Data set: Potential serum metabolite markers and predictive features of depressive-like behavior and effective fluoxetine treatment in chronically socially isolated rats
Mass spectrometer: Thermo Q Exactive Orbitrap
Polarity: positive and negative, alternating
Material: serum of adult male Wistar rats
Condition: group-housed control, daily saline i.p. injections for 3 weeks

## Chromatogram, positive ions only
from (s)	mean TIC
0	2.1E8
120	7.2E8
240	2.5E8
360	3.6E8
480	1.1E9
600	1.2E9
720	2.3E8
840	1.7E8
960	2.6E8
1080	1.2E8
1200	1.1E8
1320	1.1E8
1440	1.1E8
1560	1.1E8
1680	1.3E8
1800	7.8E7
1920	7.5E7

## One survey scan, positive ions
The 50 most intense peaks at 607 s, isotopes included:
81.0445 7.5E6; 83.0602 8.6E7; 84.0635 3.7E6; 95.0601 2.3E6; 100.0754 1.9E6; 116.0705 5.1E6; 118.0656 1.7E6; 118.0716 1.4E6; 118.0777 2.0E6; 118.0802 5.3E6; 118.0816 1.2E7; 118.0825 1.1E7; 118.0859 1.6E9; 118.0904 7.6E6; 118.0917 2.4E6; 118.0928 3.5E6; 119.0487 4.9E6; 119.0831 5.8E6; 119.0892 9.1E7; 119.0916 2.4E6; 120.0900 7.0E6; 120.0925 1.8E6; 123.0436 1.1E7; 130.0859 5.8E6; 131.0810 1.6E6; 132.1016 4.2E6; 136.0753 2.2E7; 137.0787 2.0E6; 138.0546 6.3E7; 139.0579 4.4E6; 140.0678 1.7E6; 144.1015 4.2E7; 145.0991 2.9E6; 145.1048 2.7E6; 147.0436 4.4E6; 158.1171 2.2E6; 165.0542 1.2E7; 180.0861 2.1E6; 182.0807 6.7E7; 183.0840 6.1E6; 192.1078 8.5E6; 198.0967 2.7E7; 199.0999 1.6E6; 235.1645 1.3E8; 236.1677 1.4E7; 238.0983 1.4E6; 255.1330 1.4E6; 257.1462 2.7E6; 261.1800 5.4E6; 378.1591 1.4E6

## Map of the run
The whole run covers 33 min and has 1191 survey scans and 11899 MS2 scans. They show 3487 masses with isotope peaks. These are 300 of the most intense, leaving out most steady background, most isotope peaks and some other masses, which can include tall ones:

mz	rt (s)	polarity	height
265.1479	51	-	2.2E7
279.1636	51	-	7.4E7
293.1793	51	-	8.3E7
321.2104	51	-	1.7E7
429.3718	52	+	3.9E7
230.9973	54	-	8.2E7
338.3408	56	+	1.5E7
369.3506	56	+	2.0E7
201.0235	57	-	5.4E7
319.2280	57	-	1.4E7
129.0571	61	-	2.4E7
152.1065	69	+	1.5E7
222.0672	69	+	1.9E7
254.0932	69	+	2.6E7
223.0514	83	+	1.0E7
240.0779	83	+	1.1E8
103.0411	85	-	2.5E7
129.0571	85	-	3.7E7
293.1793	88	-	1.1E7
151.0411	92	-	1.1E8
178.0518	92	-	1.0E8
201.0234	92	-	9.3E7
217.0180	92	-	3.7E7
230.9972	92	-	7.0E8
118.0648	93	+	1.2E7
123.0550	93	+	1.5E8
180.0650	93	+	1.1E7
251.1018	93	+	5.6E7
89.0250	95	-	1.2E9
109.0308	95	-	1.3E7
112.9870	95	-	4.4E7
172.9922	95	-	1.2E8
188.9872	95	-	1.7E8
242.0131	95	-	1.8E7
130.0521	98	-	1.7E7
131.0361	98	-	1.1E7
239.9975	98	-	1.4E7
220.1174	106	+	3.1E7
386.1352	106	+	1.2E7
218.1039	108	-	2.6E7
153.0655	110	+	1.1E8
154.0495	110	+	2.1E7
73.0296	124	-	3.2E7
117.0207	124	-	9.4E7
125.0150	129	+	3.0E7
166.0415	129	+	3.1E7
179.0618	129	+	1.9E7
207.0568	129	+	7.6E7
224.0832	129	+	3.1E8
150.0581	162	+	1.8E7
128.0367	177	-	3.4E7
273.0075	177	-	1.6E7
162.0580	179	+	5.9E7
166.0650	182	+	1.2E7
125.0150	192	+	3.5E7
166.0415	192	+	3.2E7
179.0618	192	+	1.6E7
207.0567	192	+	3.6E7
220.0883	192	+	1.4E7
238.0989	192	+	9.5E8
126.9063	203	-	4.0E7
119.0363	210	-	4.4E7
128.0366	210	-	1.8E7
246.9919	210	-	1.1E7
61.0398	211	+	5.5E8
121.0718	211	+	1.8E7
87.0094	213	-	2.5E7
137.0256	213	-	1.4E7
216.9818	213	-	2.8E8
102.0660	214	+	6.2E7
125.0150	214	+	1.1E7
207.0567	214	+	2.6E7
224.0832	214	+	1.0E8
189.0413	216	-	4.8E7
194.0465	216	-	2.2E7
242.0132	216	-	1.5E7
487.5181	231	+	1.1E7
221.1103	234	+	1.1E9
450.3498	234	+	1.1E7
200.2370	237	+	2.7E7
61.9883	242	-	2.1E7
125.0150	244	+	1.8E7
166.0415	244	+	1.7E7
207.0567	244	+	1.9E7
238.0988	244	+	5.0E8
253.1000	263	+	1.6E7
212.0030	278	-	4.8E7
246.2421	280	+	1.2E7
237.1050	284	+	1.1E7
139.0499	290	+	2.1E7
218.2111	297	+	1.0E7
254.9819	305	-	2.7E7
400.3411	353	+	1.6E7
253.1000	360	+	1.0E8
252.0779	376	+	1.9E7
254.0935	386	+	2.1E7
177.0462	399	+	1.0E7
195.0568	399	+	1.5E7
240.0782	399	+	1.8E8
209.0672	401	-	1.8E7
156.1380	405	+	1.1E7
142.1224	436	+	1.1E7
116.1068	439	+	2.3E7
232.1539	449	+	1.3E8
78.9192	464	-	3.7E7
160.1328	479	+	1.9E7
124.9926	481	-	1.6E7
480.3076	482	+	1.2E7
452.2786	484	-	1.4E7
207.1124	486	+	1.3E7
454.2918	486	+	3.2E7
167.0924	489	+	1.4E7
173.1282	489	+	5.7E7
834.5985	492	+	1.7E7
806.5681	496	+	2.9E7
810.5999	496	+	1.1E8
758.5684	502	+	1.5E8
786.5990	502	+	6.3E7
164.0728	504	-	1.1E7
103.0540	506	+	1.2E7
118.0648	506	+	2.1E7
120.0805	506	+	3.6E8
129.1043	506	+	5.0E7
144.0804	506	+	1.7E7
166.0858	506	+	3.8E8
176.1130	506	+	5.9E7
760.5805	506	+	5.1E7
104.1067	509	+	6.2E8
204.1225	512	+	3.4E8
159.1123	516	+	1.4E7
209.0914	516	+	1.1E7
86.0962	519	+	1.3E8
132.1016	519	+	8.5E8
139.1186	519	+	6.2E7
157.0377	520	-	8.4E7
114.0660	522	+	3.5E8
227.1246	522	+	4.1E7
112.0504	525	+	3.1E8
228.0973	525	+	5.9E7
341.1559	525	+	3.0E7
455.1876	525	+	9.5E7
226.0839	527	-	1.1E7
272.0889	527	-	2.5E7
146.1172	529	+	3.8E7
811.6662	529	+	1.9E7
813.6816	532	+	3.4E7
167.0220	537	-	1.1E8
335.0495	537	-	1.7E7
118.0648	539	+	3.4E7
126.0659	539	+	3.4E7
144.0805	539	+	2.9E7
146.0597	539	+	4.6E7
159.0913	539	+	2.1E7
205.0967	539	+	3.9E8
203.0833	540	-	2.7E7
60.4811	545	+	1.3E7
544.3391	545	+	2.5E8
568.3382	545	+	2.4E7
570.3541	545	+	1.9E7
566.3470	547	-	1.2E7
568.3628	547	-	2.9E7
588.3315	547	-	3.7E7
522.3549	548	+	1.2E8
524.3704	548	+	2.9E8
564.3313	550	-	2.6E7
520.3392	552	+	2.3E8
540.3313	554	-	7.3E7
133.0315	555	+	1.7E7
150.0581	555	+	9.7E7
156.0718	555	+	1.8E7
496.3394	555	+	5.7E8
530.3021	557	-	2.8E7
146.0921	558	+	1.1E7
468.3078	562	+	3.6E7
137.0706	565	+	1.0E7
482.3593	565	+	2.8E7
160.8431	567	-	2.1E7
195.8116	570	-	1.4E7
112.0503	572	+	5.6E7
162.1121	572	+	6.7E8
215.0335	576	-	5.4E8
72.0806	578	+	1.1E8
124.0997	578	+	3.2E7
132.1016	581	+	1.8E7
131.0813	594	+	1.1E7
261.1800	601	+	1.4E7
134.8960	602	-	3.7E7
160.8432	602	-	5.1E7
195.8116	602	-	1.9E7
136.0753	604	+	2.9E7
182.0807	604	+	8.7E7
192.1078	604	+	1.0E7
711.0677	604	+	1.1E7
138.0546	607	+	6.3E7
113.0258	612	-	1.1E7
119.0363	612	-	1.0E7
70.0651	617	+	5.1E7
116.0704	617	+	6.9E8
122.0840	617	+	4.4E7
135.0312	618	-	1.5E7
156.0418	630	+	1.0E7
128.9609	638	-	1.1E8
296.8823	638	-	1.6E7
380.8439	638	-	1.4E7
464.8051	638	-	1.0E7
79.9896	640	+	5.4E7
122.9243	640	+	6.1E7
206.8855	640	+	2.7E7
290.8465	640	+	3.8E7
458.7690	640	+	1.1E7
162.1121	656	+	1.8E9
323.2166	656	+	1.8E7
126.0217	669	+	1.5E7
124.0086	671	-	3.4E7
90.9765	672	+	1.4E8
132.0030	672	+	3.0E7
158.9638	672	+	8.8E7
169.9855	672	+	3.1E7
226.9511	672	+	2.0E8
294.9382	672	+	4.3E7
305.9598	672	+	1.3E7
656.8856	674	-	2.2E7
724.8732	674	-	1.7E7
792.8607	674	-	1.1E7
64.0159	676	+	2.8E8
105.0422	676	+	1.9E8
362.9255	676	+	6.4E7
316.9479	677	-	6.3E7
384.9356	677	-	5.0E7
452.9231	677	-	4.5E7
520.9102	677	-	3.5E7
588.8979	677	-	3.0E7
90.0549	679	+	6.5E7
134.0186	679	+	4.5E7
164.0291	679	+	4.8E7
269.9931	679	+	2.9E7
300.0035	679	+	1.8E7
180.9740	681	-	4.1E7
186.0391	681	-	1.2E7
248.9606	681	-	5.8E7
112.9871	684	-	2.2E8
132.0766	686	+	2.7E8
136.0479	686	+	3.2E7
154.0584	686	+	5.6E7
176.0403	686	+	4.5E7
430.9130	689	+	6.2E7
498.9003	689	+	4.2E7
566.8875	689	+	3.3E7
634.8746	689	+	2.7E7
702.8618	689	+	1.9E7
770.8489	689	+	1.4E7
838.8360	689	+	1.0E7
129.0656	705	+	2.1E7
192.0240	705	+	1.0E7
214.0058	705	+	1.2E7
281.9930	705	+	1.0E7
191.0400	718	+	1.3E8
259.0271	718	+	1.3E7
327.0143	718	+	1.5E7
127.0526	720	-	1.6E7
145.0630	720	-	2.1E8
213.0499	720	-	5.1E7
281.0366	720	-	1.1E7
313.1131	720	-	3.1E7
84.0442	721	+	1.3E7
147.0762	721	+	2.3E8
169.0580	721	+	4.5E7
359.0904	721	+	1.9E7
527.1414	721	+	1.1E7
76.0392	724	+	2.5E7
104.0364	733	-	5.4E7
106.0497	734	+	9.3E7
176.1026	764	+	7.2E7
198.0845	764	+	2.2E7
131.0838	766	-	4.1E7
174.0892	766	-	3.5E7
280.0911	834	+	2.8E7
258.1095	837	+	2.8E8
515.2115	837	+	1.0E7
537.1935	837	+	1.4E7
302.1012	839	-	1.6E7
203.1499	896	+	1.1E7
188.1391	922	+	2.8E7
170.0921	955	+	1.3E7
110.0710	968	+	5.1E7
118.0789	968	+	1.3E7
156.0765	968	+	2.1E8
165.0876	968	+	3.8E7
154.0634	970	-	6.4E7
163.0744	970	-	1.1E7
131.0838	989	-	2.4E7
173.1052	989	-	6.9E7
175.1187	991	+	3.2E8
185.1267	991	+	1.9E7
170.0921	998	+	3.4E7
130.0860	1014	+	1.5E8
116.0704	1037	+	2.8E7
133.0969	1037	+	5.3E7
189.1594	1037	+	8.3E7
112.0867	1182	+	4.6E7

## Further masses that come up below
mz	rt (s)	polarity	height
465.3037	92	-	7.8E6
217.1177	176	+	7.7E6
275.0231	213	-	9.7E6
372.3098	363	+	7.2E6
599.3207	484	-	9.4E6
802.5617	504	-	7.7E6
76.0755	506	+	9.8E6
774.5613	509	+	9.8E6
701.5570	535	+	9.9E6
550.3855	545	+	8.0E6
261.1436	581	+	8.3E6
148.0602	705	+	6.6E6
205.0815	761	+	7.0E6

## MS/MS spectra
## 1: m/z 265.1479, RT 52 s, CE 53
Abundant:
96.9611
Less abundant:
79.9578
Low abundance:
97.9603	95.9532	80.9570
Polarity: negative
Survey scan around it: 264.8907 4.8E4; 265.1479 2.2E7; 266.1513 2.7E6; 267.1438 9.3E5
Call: Tentatively Dodecyl sulfate, CCCCCCCCCCCCOS(=O)(=O)O or a related isomer (C12H26O4S, [M-H]-). (p = 0.61).
Annotated peaks:
  m/z 96.9611 HO4S-

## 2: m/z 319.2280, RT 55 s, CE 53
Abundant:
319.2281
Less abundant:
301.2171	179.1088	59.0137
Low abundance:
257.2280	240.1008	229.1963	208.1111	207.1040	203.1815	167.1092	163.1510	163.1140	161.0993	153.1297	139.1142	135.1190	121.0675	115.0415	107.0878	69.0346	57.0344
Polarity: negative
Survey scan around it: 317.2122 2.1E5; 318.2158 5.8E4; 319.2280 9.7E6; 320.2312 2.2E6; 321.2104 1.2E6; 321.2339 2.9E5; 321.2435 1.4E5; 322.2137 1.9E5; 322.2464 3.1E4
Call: [M-H]- of FA 20:4;O, C20H32O3; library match, given at the level the spectrum supports.
Annotated peaks:
  m/z 57.0344 C3H5O-
  m/z 59.0137 C2H3O2-
  m/z 69.0346 C4H5O-
  m/z 107.0878 C8H11-
  m/z 135.1190 C10H15-
  m/z 139.1142 C9H15O-
  m/z 153.1297 C10H17O-
  m/z 163.1140 C11H15O-
  m/z 179.1088 C11H15O2-
  m/z 203.1815 C15H23-
  m/z 207.1040 C12H15O3-
  m/z 229.1963 C17H25- (C3H6O3 lost)
  m/z 257.2280 C19H29- (CH2O3 lost)
  m/z 319.2281 C20H31O3- (precursor)

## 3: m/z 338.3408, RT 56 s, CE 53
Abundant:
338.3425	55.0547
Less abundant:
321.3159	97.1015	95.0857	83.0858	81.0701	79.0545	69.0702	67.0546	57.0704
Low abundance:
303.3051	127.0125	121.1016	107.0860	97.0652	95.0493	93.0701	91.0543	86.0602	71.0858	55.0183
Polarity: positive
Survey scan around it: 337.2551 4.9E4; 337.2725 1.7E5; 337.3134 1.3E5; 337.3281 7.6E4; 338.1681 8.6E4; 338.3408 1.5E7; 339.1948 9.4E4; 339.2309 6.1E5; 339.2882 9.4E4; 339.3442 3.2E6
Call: [M+H]+ of C22H43NO. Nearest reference: FA 22:1 amide; the fit is partial.
Annotated peaks:
  m/z 55.0547 C4H7+
  m/z 57.0704 C4H9+
  m/z 67.0546 C5H7+
  m/z 69.0702 C5H9+
  m/z 71.0858 C5H11+
  m/z 79.0545 C6H7+
  m/z 81.0701 C6H9+
  m/z 83.0858 C6H11+
  m/z 86.0602 C4H8NO+
  m/z 93.0701 C7H9+
  m/z 95.0857 C7H11+
  m/z 97.0652 C6H9O+
  m/z 97.1015 C7H13+
  m/z 107.0860 C8H11+
  m/z 121.1016 C9H13+
  m/z 303.3051 C22H39+ (H2O + NH3 lost)
  m/z 321.3159 C22H41O+ (NH3 lost)
  m/z 338.3425 C22H44NO+ (precursor)

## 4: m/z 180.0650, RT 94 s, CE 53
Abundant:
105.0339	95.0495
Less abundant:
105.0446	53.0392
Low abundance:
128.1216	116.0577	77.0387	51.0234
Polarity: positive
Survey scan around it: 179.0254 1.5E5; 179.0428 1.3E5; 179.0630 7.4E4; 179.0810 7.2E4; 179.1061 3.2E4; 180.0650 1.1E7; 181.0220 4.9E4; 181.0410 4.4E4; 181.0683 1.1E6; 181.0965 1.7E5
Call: C9H9NO3, seen as [M+H]+. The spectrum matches Hippuric acid, O=C(O)CNC(=O)c1ccccc1 (MSI level 2).
Annotated peaks:
  m/z 51.0234 C4H3+
  m/z 77.0387 C6H5+ phenyl
  m/z 95.0495 C6H7O+ (C3H3NO2 lost)
  m/z 105.0339 C7H5O+ benzoyl

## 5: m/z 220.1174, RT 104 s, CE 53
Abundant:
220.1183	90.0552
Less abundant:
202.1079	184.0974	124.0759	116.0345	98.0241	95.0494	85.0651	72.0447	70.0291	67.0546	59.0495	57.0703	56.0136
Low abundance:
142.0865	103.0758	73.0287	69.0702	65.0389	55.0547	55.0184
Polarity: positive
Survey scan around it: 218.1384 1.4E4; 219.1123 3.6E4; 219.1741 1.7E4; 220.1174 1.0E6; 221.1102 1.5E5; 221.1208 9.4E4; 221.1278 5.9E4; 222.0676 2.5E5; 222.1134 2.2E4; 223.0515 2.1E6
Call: pantothenic acid, C9H17NO5, [M+H]+, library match (level 2). SMILES CC(C)(CO)C(O)C(=O)NCCC(=O)O.
Annotated peaks:
  m/z 55.0184 C3H3O+
  m/z 55.0547 C4H7+
  m/z 56.0136 C2H2NO+
  m/z 57.0703 C4H9+
  m/z 59.0495 C3H7O+
  m/z 65.0389 C5H5+
  m/z 67.0546 C5H7+
  m/z 69.0702 C5H9+
  m/z 70.0291 C3H4NO+
  m/z 72.0447 C3H6NO+
  m/z 73.0287 C3H5O2+
  m/z 85.0651 C5H9O+
  m/z 90.0552 C3H8NO2+
  m/z 95.0494 C6H7O+
  m/z 98.0241 C4H4NO2+
  m/z 103.0758 C5H11O2+
  m/z 116.0345 C4H6NO3+
  m/z 124.0759 C7H10NO+
  m/z 142.0865 C7H12NO2+ (C2H6O3 lost)
  m/z 184.0974 C9H14NO3+ (2 H2O lost)
  m/z 202.1079 C9H16NO4+ (H2O lost)
  m/z 220.1183 C9H18NO5+ (precursor)

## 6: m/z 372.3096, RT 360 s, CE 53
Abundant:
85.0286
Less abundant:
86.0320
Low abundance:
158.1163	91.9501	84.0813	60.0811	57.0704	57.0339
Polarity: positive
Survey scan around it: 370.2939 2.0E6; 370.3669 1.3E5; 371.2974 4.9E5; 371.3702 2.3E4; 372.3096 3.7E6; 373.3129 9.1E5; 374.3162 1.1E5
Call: Lipid CAR 14:0 (C21H41NO4, [M+H]+), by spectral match.
Annotated peaks:
  m/z 57.0339 C3H5O+
  m/z 57.0704 C4H9+
  m/z 60.0811 C3H10N+
  m/z 85.0286 C4H5O2+

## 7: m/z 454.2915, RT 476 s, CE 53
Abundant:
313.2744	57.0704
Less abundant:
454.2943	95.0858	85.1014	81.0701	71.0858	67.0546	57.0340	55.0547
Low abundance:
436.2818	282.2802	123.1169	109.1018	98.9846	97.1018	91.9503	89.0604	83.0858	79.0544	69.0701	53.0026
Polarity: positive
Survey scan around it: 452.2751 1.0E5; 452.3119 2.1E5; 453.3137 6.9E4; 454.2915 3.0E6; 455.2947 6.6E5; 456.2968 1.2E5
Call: Fragments are those of a lysophosphatidylethanolamine. Mass fits LPE 16:0, C21H44NO7P, as [M+H]+.
Annotated peaks:
  m/z 55.0547 C4H7+
  m/z 57.0340 C3H5O+
  m/z 57.0704 C4H9+
  m/z 67.0546 C5H7+
  m/z 69.0701 C5H9+
  m/z 71.0858 C5H11+
  m/z 81.0701 C6H9+
  m/z 83.0858 C6H11+
  m/z 85.1014 C6H13+
  m/z 95.0858 C7H11+
  m/z 98.9846 H4O4P+
  m/z 109.1018 C8H13+
  m/z 282.2802 C18H36NO+
  m/z 313.2744 C19H37O3+
  m/z 454.2943 C21H45NO7P+ (precursor)

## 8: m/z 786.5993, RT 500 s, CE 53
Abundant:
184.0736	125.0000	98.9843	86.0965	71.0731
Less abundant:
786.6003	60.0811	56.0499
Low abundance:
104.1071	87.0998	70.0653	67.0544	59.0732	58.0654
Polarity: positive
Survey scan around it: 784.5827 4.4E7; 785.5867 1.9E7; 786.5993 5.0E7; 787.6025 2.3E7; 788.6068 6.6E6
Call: Fragments are those of a phosphatidylcholine. Mass fits PC 36:2, C44H84NO8P, as [M+H]+.
Annotated peaks:
  m/z 56.0499 C3H6N+
  m/z 58.0654 C3H8N+
  m/z 60.0811 C3H10N+
  m/z 86.0965 C5H12N+
  m/z 98.9843 H4O4P+
  m/z 104.1071 C5H14NO+
  m/z 125.0000 C2H6O4P+
  m/z 184.0736 C5H15NO4P+
  m/z 786.6003 C44H85NO8P+ (precursor)

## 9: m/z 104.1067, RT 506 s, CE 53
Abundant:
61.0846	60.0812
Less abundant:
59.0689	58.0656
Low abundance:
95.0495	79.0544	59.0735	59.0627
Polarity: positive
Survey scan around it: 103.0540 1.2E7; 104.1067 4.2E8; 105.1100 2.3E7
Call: C5H14NO, seen as [M]+; assigned to Choline, C[N+](C)(C)CCO. Much of the strong signal is not assigned to this ion.

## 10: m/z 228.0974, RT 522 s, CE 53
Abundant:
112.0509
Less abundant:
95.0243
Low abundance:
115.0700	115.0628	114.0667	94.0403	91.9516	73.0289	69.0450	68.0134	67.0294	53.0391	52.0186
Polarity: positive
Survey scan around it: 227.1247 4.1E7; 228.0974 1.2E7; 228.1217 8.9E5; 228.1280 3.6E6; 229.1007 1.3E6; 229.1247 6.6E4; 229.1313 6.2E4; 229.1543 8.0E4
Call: Deoxycytidine, C9H13N3O4, [M+H]+, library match (level 2). SMILES n1(C2CC(O)C(CO)O2)ccc(=N)nc1O.
Annotated peaks:
  m/z 52.0186 C3H2N+
  m/z 67.0294 C3H3N2+
  m/z 68.0134 C3H2NO+
  m/z 69.0450 C3H5N2+
  m/z 73.0289 C3H5O2+
  m/z 94.0403 C4H4N3+
  m/z 95.0243 C4H3N2O+
  m/z 112.0509 C4H6N3O+

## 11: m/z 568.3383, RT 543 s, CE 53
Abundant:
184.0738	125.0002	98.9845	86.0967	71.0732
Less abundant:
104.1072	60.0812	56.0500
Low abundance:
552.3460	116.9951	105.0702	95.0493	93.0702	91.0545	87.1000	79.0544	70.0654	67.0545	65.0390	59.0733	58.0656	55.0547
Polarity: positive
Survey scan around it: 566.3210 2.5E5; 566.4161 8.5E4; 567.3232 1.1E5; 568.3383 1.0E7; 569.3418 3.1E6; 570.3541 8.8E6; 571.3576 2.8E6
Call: Level 3: LPC 22:6 | C30H50NO7P | [M+H]+.
Annotated peaks:
  m/z 56.0500 C3H6N+
  m/z 58.0656 C3H8N+
  m/z 60.0812 C3H10N+
  m/z 67.0545 C5H7+
  m/z 79.0544 C6H7+
  m/z 86.0967 C5H12N+
  m/z 91.0545 C7H7+
  m/z 98.9845 H4O4P+
  m/z 104.1072 C5H14NO+
  m/z 125.0002 C2H6O4P+
  m/z 184.0738 C5H15NO4P+

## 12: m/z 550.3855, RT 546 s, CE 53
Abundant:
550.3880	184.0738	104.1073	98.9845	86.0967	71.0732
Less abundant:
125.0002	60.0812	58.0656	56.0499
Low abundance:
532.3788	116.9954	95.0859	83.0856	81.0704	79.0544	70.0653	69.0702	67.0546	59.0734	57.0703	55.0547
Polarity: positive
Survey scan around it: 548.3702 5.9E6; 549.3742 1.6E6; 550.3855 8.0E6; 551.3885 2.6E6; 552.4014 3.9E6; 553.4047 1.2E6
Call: Lipid: LPC 20:1 (C28H56NO7P, [M+H]+).
Annotated peaks:
  m/z 55.0547 C4H7+
  m/z 56.0499 C3H6N+
  m/z 58.0656 C3H8N+
  m/z 60.0812 C3H10N+
  m/z 86.0967 C5H12N+
  m/z 98.9845 H4O4P+
  m/z 104.1073 C5H14NO+
  m/z 125.0002 C2H6O4P+
  m/z 184.0738 C5H15NO4P+
  m/z 550.3880 C28H57NO7P+ (precursor)

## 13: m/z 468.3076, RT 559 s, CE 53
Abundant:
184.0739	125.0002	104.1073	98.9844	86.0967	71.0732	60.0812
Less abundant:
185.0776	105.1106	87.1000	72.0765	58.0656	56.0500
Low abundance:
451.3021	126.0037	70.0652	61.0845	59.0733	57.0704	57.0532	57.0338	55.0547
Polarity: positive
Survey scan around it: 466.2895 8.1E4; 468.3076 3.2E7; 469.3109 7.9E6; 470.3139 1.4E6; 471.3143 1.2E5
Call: Fragments are those of a lysophosphatidylcholine. Mass fits LPC 14:0, C22H46NO7P, as [M+H]+.
Annotated peaks:
  m/z 56.0500 C3H6N+
  m/z 57.0704 C4H9+
  m/z 58.0656 C3H8N+
  m/z 60.0812 C3H10N+
  m/z 86.0967 C5H12N+
  m/z 98.9844 H4O4P+
  m/z 104.1073 C5H14NO+
  m/z 125.0002 C2H6O4P+
  m/z 184.0739 C5H15NO4P+

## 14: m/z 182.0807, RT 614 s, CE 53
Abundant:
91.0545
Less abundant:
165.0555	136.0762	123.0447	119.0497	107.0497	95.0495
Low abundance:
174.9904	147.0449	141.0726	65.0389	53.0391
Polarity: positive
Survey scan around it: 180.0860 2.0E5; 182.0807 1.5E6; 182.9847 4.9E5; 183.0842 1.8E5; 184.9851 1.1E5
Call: Tyrosine, C9H11NO3, [M+H]+, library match (level 2). SMILES c1(CC(N)C(=O)O)ccc(O)cc1.
Annotated peaks:
  m/z 65.0389 C5H5+
  m/z 91.0545 C7H7+ benzyl/tropylium
  m/z 95.0495 C6H7O+ (C3H5NO2 lost)
  m/z 107.0497 C7H7O+ hydroxybenzyl
  m/z 119.0497 C8H7O+ (CH5NO2 lost)
  m/z 123.0447 C7H7O2+ (C2H5NO lost)
  m/z 136.0762 C8H10NO+ tyrosine immonium
  m/z 147.0449 C9H7O2+ (H2O + NH3 lost)
  m/z 165.0555 C9H9O3+ (NH3 lost)

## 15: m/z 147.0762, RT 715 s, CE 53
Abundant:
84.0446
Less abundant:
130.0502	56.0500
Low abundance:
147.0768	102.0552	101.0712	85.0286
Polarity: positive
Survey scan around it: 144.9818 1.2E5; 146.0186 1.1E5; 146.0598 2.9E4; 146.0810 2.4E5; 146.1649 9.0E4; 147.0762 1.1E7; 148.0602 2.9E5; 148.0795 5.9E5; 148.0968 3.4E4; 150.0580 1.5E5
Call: Level 2: Glutamine | C5H10N2O3 | [M+H]+ | NC(=O)CCC(N)C(=O)O.
Annotated peaks:
  m/z 56.0500 C3H6N+ (C2H5NO3 lost)
  m/z 84.0446 C4H6NO+ (CH5NO2 lost)
  m/z 85.0286 C4H5O2+ (CH6N2O lost)
  m/z 101.0712 C4H9N2O+ (CH2O2 lost)
  m/z 102.0552 C4H8NO2+ (CH3NO lost)
  m/z 130.0502 C5H8NO3+ (NH3 lost)
  m/z 147.0768 C5H11N2O3+ (precursor)

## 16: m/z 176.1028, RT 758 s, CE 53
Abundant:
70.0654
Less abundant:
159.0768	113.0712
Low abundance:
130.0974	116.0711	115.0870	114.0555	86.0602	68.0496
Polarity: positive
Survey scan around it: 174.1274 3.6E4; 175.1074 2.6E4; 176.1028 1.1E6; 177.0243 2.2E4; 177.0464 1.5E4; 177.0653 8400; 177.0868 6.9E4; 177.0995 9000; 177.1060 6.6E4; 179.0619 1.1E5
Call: [M+H]+ of Citrulline (C6H13N3O3); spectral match. N=C(O)NCCCC(N)C(=O)O.
Annotated peaks:
  m/z 68.0496 C4H6N+
  m/z 70.0654 C4H8N+
  m/z 86.0602 C4H8NO+ (C2H6N2O2 lost)
  m/z 113.0712 C5H9N2O+ (CH5NO2 lost)
  m/z 114.0555 C5H8NO2+ (CH6N2O lost)
  m/z 115.0870 C5H11N2O+ (CH3NO2 lost)
  m/z 116.0711 C5H10NO2+ (CH4N2O lost)
  m/z 159.0768 C6H11N2O3+ (NH3 lost)

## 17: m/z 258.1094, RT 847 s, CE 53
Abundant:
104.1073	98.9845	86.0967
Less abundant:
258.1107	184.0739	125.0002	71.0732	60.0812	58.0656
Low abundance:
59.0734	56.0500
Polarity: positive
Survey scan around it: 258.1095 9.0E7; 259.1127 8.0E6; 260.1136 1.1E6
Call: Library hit: Glycero-3-phosphocholine; C8H21NO6P; [M]+; C[N+](C)(C)CCOP(=O)(O)OCC(O)CO.
Annotated peaks:
  m/z 56.0500 C3H6N+
  m/z 58.0656 C3H8N+
  m/z 60.0812 C3H10N+
  m/z 86.0967 C5H12N+
  m/z 98.9845 H4O4P+
  m/z 104.1073 C5H14NO+
  m/z 125.0002 C2H6O4P+
  m/z 184.0739 C5H15NO4P+ (C3H6O2 lost)
  m/z 258.1107 C8H21NO6P+ (precursor)

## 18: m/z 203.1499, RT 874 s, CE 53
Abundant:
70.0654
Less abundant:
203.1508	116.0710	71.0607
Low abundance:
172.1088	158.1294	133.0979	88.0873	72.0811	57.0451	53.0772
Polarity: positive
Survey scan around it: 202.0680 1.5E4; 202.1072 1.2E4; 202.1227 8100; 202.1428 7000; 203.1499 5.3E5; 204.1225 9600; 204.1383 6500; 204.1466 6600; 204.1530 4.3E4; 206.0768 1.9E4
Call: C8H18N4O2, seen as [M+H]+. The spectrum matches Symmetric dimethylarginine, CN=C(NC)NCCCC(N)C(=O)O (MSI level 2). Ambiguous: N,N-dimethylarginine (CN(C)C(=N)NCCCC(N)C(=O)O) fits too.
Annotated peaks:
  m/z 70.0654 C4H8N+
  m/z 71.0607 C3H7N2+
  m/z 72.0811 C4H10N+
  m/z 88.0873 C3H10N3+
  m/z 116.0710 C5H10NO2+ (C3H9N3 lost)
  m/z 158.1294 C7H16N3O+ (CH3NO lost)
  m/z 203.1508 C8H19N4O2+ (precursor)

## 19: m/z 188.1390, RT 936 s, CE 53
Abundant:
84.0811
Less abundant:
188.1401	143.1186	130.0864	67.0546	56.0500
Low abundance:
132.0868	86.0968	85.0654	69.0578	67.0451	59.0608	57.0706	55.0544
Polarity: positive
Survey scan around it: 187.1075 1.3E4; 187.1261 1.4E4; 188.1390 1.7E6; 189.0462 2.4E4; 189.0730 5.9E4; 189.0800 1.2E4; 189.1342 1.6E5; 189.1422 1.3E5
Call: [M+H]+, C8H17N3O2, CC(N)=NCCCCC(N)C(=O)O, NIL [level 2].
Annotated peaks:
  m/z 55.0544 C4H7+
  m/z 56.0500 C3H6N+
  m/z 57.0706 C4H9+
  m/z 59.0608 C2H7N2+
  m/z 67.0546 C5H7+
  m/z 84.0811 C5H10N+
  m/z 85.0654 C5H9O+
  m/z 86.0968 C5H12N+
  m/z 130.0864 C6H12NO2+ (C2H6N2 lost)
  m/z 143.1186 C7H15N2O+ (CH3NO lost)
  m/z 188.1401 C8H18N3O2+ (precursor)

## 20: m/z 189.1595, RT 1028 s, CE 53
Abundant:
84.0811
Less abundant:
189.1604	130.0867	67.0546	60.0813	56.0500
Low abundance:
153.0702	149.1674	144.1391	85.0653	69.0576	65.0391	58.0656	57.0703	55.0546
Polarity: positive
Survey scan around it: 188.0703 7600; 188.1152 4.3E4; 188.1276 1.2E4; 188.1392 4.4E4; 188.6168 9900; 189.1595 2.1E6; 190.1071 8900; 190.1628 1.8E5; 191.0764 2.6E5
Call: Putatively Nepsilon,nepsilon,nepsilon-trimethyllysine (C9H20N2O2, [M+H]+): C(CCCC(N)C(=O)[O-])[N+](C)(C)C.
Annotated peaks:
  m/z 56.0500 C3H6N+
  m/z 60.0813 C3H10N+ protonated trimethylamine
  m/z 67.0546 C5H7+
  m/z 84.0811 C5H10N+
  m/z 85.0653 C5H9O+
  m/z 130.0867 C6H12NO2+ (C3H9N lost)
  m/z 144.1391 C8H18NO+ (CH3NO lost)
  m/z 189.1604 C9H21N2O2+ (precursor)

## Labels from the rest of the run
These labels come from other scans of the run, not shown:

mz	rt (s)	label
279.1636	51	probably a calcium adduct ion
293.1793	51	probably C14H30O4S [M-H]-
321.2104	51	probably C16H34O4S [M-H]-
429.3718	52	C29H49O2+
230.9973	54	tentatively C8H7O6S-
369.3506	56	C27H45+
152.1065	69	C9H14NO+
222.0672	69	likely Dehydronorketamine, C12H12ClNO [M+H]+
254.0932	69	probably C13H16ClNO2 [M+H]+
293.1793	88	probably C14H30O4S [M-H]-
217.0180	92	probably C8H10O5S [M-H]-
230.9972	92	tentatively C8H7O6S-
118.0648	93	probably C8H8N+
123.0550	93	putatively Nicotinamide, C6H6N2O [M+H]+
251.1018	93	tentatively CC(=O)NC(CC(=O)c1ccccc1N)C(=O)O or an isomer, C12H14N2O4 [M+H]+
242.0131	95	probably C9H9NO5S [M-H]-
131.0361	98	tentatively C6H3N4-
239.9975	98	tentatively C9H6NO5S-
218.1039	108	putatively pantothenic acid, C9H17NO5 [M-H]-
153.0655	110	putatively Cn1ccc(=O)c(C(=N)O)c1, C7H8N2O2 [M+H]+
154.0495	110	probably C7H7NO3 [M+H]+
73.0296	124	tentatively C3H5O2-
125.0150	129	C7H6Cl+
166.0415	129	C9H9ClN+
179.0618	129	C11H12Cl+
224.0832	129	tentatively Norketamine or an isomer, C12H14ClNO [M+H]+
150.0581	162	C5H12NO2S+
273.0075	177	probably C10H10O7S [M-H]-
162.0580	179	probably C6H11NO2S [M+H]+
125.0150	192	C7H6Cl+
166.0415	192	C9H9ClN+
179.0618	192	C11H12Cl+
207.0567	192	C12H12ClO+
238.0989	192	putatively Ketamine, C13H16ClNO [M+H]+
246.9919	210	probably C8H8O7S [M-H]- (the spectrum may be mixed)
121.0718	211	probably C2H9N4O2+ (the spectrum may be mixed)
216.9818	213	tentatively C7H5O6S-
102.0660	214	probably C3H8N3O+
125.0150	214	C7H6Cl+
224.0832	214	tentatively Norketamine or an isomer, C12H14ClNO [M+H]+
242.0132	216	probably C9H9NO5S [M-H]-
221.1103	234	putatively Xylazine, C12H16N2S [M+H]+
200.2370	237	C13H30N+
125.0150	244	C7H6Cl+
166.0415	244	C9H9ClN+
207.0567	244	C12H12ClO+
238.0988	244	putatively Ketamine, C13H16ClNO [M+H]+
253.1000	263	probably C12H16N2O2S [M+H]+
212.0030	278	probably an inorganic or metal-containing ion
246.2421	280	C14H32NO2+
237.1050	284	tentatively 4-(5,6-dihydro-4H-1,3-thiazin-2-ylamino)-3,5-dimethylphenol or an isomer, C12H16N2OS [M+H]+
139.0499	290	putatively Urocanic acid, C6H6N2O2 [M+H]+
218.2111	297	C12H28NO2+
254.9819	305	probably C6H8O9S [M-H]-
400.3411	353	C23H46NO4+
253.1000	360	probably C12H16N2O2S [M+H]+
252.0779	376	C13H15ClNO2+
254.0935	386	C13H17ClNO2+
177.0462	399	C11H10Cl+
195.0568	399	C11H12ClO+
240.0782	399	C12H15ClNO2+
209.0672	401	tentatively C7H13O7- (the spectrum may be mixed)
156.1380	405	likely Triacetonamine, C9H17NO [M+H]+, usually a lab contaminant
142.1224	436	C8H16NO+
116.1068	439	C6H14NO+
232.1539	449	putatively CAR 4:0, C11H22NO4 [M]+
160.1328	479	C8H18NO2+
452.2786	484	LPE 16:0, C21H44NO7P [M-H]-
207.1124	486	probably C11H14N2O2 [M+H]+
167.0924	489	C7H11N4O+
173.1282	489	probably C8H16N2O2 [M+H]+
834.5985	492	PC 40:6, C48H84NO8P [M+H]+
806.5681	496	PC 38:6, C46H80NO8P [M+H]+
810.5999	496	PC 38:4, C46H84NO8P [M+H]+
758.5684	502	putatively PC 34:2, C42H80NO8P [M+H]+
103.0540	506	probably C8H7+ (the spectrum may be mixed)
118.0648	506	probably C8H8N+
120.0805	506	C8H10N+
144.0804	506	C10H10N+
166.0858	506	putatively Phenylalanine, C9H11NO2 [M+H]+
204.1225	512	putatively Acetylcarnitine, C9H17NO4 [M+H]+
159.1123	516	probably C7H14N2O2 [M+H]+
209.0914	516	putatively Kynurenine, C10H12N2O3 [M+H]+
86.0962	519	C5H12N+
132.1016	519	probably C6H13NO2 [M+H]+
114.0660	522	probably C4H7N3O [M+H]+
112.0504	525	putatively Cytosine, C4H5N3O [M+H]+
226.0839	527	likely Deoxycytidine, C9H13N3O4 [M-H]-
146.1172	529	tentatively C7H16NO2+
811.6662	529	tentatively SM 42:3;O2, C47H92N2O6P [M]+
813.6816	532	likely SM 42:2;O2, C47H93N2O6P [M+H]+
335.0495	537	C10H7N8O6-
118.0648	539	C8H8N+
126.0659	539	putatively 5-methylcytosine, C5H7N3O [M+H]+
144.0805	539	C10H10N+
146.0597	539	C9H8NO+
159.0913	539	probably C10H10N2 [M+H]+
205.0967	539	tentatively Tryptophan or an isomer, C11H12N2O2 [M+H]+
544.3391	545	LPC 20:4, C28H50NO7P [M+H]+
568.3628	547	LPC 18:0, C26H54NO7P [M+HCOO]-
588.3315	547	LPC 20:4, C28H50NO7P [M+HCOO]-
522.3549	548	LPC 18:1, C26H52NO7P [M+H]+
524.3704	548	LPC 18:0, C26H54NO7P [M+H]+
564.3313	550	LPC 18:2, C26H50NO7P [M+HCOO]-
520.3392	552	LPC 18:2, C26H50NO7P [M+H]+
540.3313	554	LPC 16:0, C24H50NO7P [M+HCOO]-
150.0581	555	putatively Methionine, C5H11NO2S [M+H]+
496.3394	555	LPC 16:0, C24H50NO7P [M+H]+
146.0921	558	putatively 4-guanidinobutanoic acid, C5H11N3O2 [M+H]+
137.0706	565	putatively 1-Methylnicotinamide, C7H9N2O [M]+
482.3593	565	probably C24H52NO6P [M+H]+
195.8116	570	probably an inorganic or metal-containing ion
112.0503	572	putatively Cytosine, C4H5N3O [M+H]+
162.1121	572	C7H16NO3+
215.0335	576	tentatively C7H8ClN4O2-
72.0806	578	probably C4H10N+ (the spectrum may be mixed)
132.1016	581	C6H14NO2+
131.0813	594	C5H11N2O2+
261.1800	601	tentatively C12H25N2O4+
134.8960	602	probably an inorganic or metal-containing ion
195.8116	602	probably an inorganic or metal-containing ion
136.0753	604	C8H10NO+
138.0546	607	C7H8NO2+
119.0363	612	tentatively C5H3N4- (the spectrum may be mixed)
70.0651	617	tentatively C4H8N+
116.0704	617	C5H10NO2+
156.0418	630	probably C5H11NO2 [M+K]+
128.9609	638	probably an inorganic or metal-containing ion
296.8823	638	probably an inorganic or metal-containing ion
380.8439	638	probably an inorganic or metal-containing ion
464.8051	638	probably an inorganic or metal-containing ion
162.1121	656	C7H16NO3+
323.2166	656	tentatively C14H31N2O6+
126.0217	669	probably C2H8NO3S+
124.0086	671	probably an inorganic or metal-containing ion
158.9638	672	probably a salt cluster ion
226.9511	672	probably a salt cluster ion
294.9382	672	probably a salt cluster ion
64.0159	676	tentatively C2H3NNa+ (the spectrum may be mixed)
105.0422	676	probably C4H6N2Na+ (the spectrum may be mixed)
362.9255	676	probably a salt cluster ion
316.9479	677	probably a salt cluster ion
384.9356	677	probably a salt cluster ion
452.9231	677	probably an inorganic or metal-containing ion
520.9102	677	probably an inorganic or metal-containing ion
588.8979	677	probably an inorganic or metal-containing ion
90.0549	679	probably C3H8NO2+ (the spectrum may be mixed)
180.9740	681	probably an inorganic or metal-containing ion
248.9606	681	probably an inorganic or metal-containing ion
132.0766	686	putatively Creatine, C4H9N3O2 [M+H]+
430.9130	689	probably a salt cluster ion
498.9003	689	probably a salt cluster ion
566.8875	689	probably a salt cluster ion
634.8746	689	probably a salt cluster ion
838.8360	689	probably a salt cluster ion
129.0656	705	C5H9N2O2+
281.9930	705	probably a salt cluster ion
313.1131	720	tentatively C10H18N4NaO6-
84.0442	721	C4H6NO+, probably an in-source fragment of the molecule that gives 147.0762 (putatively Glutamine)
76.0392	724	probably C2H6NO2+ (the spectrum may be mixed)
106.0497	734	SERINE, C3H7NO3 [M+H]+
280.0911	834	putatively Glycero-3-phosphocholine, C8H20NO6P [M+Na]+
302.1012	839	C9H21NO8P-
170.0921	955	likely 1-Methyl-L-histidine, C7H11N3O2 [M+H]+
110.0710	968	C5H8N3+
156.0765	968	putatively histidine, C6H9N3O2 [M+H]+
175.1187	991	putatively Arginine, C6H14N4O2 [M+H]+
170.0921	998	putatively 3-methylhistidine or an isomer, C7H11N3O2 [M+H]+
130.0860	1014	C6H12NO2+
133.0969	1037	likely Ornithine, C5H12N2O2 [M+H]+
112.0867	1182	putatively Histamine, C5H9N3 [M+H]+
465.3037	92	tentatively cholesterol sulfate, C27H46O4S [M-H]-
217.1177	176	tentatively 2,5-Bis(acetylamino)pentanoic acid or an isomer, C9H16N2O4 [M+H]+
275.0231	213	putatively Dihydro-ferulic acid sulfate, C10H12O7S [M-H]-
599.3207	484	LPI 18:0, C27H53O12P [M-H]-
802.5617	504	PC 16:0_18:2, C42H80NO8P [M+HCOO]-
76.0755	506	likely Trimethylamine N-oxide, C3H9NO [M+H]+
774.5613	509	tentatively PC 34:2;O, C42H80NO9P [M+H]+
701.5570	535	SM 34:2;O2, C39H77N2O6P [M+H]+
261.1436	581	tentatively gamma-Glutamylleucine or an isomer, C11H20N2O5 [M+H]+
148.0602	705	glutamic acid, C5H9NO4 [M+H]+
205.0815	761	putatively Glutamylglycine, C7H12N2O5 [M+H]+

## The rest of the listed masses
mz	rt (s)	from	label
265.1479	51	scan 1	tentatively Dodecyl sulfate or an isomer, C12H26O4S [M-H]-, usually a lab contaminant
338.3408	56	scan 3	tentatively FA 22:1 amide or an isomer, C22H43NO [M+H]+, usually a lab contaminant
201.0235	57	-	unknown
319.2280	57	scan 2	putatively FA 20:4;O, C20H32O3 [M-H]-
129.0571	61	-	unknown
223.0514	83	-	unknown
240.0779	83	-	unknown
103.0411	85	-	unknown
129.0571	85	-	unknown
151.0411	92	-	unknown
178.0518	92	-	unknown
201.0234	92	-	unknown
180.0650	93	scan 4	putatively Hippuric acid, C9H9NO3 [M+H]+
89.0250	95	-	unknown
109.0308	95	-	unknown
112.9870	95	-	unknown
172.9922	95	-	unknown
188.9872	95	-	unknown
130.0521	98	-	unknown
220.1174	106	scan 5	putatively pantothenic acid, C9H17NO5 [M+H]+
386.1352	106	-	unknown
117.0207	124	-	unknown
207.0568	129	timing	probably [M+H-NH3]+ of the molecule that gives 224.0832 (tentatively Norketamine or an isomer)
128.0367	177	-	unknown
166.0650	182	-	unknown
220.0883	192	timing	probably [M+H-H2O]+ of the molecule that gives 238.0989 (putatively Ketamine)
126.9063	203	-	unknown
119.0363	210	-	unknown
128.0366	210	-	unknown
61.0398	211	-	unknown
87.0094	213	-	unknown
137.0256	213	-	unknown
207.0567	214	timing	probably [M+H-NH3]+ of the molecule that gives 224.0832 (tentatively Norketamine or an isomer)
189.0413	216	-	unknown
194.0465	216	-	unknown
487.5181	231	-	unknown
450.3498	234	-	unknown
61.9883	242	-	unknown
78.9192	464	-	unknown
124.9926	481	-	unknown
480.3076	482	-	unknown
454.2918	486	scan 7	LPE 16:0, C21H44NO7P [M+H]+
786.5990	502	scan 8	PC 36:2, C44H84NO8P [M+H]+
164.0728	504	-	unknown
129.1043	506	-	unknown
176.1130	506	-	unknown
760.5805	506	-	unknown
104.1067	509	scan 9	likely Choline, C5H14NO [M]+ (the spectrum may be mixed)
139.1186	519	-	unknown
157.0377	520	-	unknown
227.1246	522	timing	probably [2M+H]+ of the molecule that gives 114.0660 (C4H7N3O)
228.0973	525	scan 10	putatively Deoxycytidine, C9H13N3O4 [M+H]+
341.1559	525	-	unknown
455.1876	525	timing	probably [2M+H]+ of the molecule that gives 228.0973 (putatively Deoxycytidine)
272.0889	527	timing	probably [M+HCOO]- of the molecule that gives 226.0839 (likely Deoxycytidine)
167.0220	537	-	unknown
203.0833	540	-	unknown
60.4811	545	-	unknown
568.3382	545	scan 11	LPC 22:6, C30H50NO7P [M+H]+
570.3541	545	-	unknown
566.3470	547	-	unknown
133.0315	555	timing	probably [M+H-NH3]+ of the molecule that gives 150.0581 (putatively Methionine)
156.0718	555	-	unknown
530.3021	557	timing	probably [M+Cl]- of the molecule that gives 540.3313 (LPC 16:0)
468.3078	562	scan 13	LPC 14:0, C22H46NO7P [M+H]+
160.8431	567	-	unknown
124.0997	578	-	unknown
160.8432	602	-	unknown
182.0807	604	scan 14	putatively Tyrosine, C9H11NO3 [M+H]+
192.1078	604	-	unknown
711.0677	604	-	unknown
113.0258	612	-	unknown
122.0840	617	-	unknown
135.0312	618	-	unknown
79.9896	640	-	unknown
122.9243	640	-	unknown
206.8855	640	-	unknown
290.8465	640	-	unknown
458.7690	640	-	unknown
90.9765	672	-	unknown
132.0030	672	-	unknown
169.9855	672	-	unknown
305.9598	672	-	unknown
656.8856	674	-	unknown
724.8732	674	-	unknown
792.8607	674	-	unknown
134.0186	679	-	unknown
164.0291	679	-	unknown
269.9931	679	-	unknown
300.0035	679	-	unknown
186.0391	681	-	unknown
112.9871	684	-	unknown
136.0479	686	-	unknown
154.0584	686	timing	probably [M+Na]+ of the molecule that gives 132.0766 (putatively Creatine)
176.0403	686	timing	probably [M+2Na-H]+ of the molecule that gives 132.0766 (putatively Creatine)
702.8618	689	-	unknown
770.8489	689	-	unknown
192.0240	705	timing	probably [M+2Na-H]+ of the molecule that gives 148.0602 (glutamic acid)
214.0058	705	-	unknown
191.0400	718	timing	probably [M+2Na-H]+ of the molecule that gives 147.0762 (putatively Glutamine)
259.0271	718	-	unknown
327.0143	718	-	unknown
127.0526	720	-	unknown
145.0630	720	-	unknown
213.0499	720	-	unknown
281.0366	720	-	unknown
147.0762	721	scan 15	putatively Glutamine, C5H10N2O3 [M+H]+
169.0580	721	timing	probably [M+Na]+ of the molecule that gives 147.0762 (putatively Glutamine)
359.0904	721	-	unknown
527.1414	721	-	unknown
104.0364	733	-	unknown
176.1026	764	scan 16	putatively Citrulline, C6H13N3O3 [M+H]+
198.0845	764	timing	probably [M+Na]+ of the molecule that gives 176.1026 (putatively Citrulline)
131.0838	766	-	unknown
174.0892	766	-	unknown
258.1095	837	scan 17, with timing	putatively Glycero-3-phosphocholine, C8H21NO6P [M]+, though it may just be [M+H]+ of the molecule that gives 280.0911 (putatively Glycero-3-phosphocholine)
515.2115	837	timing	probably [2M+H]+ of the molecule that gives 280.0911 (putatively Glycero-3-phosphocholine)
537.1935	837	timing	probably [2M+Na]+ of the molecule that gives 280.0911 (putatively Glycero-3-phosphocholine)
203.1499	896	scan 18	putatively Symmetric dimethylarginine or an isomer, C8H18N4O2 [M+H]+
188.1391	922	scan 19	putatively NIL, C8H17N3O2 [M+H]+
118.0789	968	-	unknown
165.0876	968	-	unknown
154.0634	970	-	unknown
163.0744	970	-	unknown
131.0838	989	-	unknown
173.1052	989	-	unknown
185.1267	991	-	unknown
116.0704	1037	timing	probably [M+H-NH3]+ of the molecule that gives 133.0969 (likely Ornithine)
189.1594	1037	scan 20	putatively Nepsilon,nepsilon,nepsilon-trimethyllysine, C9H20N2O2 [M+H]+
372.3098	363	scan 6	putatively CAR 14:0, C21H41NO4 [M+H]+
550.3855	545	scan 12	LPC 20:1, C28H56NO7P [M+H]+

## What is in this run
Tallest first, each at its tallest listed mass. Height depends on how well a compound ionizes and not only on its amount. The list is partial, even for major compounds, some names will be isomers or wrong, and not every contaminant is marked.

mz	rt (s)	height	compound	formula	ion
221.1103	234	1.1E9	putatively Xylazine	C12H16N2S	[M+H]+
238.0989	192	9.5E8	putatively Ketamine	C13H16ClNO	[M+H]+
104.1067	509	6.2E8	likely Choline (the spectrum may be mixed)	C5H14NO	[M]+
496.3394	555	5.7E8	LPC 16:0	C24H50NO7P	[M+H]+
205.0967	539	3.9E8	tentatively Tryptophan or an isomer	C11H12N2O2	[M+H]+
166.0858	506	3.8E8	putatively Phenylalanine	C9H11NO2	[M+H]+
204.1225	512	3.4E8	putatively Acetylcarnitine	C9H17NO4	[M+H]+
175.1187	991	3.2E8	putatively Arginine	C6H14N4O2	[M+H]+
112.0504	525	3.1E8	putatively Cytosine	C4H5N3O	[M+H]+
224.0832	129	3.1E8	tentatively Norketamine or an isomer	C12H14ClNO	[M+H]+
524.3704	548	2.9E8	LPC 18:0	C26H54NO7P	[M+H]+
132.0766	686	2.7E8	putatively Creatine	C4H9N3O2	[M+H]+
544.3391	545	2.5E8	LPC 20:4	C28H50NO7P	[M+H]+
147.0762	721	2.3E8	putatively Glutamine	C5H10N2O3	[M+H]+
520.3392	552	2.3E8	LPC 18:2	C26H50NO7P	[M+H]+
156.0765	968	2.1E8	putatively histidine	C6H9N3O2	[M+H]+
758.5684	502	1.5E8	putatively PC 34:2	C42H80NO8P	[M+H]+
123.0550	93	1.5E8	putatively Nicotinamide	C6H6N2O	[M+H]+
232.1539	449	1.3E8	putatively CAR 4:0	C11H22NO4	[M]+
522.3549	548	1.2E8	LPC 18:1	C26H52NO7P	[M+H]+
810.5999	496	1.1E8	PC 38:4	C46H84NO8P	[M+H]+
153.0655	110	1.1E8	putatively Cn1ccc(=O)c(C(=N)O)c1	C7H8N2O2	[M+H]+
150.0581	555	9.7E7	putatively Methionine	C5H11NO2S	[M+H]+
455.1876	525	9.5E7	putatively Deoxycytidine	C9H13N3O4	probably [2M+H]+
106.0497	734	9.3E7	SERINE	C3H7NO3	[M+H]+
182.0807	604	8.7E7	putatively Tyrosine	C9H11NO3	[M+H]+
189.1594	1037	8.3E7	putatively Nepsilon,nepsilon,nepsilon-trimethyllysine	C9H20N2O2	[M+H]+
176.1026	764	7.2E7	putatively Citrulline	C6H13N3O3	[M+H]+
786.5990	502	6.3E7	PC 36:2	C44H84NO8P	[M+H]+
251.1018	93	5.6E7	tentatively CC(=O)NC(CC(=O)c1ccccc1N)C(=O)O or an isomer	C12H14N2O4	[M+H]+
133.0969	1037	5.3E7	likely Ornithine	C5H12N2O2	[M+H]+
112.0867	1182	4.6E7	putatively Histamine	C5H9N3	[M+H]+
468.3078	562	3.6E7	LPC 14:0	C22H46NO7P	[M+H]+
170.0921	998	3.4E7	putatively 3-methylhistidine or an isomer	C7H11N3O2	[M+H]+
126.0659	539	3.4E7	putatively 5-methylcytosine	C5H7N3O	[M+H]+
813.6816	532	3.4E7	likely SM 42:2;O2	C47H93N2O6P	[M+H]+
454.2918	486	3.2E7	LPE 16:0	C21H44NO7P	[M+H]+
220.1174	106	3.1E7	putatively pantothenic acid	C9H17NO5	[M+H]+
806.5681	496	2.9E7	PC 38:6	C46H80NO8P	[M+H]+
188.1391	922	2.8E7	putatively NIL	C8H17N3O2	[M+H]+
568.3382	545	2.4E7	LPC 22:6	C30H50NO7P	[M+H]+
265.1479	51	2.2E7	tentatively Dodecyl sulfate or an isomer, usually a lab contaminant	C12H26O4S	[M-H]-
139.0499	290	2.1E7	putatively Urocanic acid	C6H6N2O2	[M+H]+
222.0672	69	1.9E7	likely Dehydronorketamine	C12H12ClNO	[M+H]+
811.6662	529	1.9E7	tentatively SM 42:3;O2	C47H92N2O6P	[M]+
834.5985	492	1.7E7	PC 40:6	C48H84NO8P	[M+H]+
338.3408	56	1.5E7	tentatively FA 22:1 amide or an isomer, usually a lab contaminant	C22H43NO	[M+H]+
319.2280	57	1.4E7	putatively FA 20:4;O	C20H32O3	[M-H]-
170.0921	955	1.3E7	likely 1-Methyl-L-histidine	C7H11N3O2	[M+H]+
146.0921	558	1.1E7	putatively 4-guanidinobutanoic acid	C5H11N3O2	[M+H]+
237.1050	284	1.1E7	tentatively 4-(5,6-dihydro-4H-1,3-thiazin-2-ylamino)-3,5-dimethylphenol or an isomer	C12H16N2OS	[M+H]+
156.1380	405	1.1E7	likely Triacetonamine, usually a lab contaminant	C9H17NO	[M+H]+
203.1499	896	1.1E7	putatively Symmetric dimethylarginine or an isomer	C8H18N4O2	[M+H]+
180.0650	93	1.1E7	putatively Hippuric acid	C9H9NO3	[M+H]+
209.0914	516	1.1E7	putatively Kynurenine	C10H12N2O3	[M+H]+
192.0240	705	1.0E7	glutamic acid	C5H9NO4	probably [M+2Na-H]+
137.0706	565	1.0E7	putatively 1-Methylnicotinamide	C7H9N2O	[M]+
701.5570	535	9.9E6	SM 34:2;O2	C39H77N2O6P	[M+H]+
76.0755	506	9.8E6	likely Trimethylamine N-oxide	C3H9NO	[M+H]+
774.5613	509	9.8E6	tentatively PC 34:2;O	C42H80NO9P	[M+H]+
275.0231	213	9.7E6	putatively Dihydro-ferulic acid sulfate	C10H12O7S	[M-H]-
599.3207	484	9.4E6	LPI 18:0	C27H53O12P	[M-H]-
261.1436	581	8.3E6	tentatively gamma-Glutamylleucine or an isomer	C11H20N2O5	[M+H]+
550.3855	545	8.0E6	LPC 20:1	C28H56NO7P	[M+H]+
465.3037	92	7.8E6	tentatively cholesterol sulfate	C27H46O4S	[M-H]-
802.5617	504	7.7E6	PC 16:0_18:2	C42H80NO8P	[M+HCOO]-
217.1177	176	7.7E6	tentatively 2,5-Bis(acetylamino)pentanoic acid or an isomer	C9H16N2O4	[M+H]+
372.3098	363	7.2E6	putatively CAR 14:0	C21H41NO4	[M+H]+
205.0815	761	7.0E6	putatively Glutamylglycine	C7H12N2O5	[M+H]+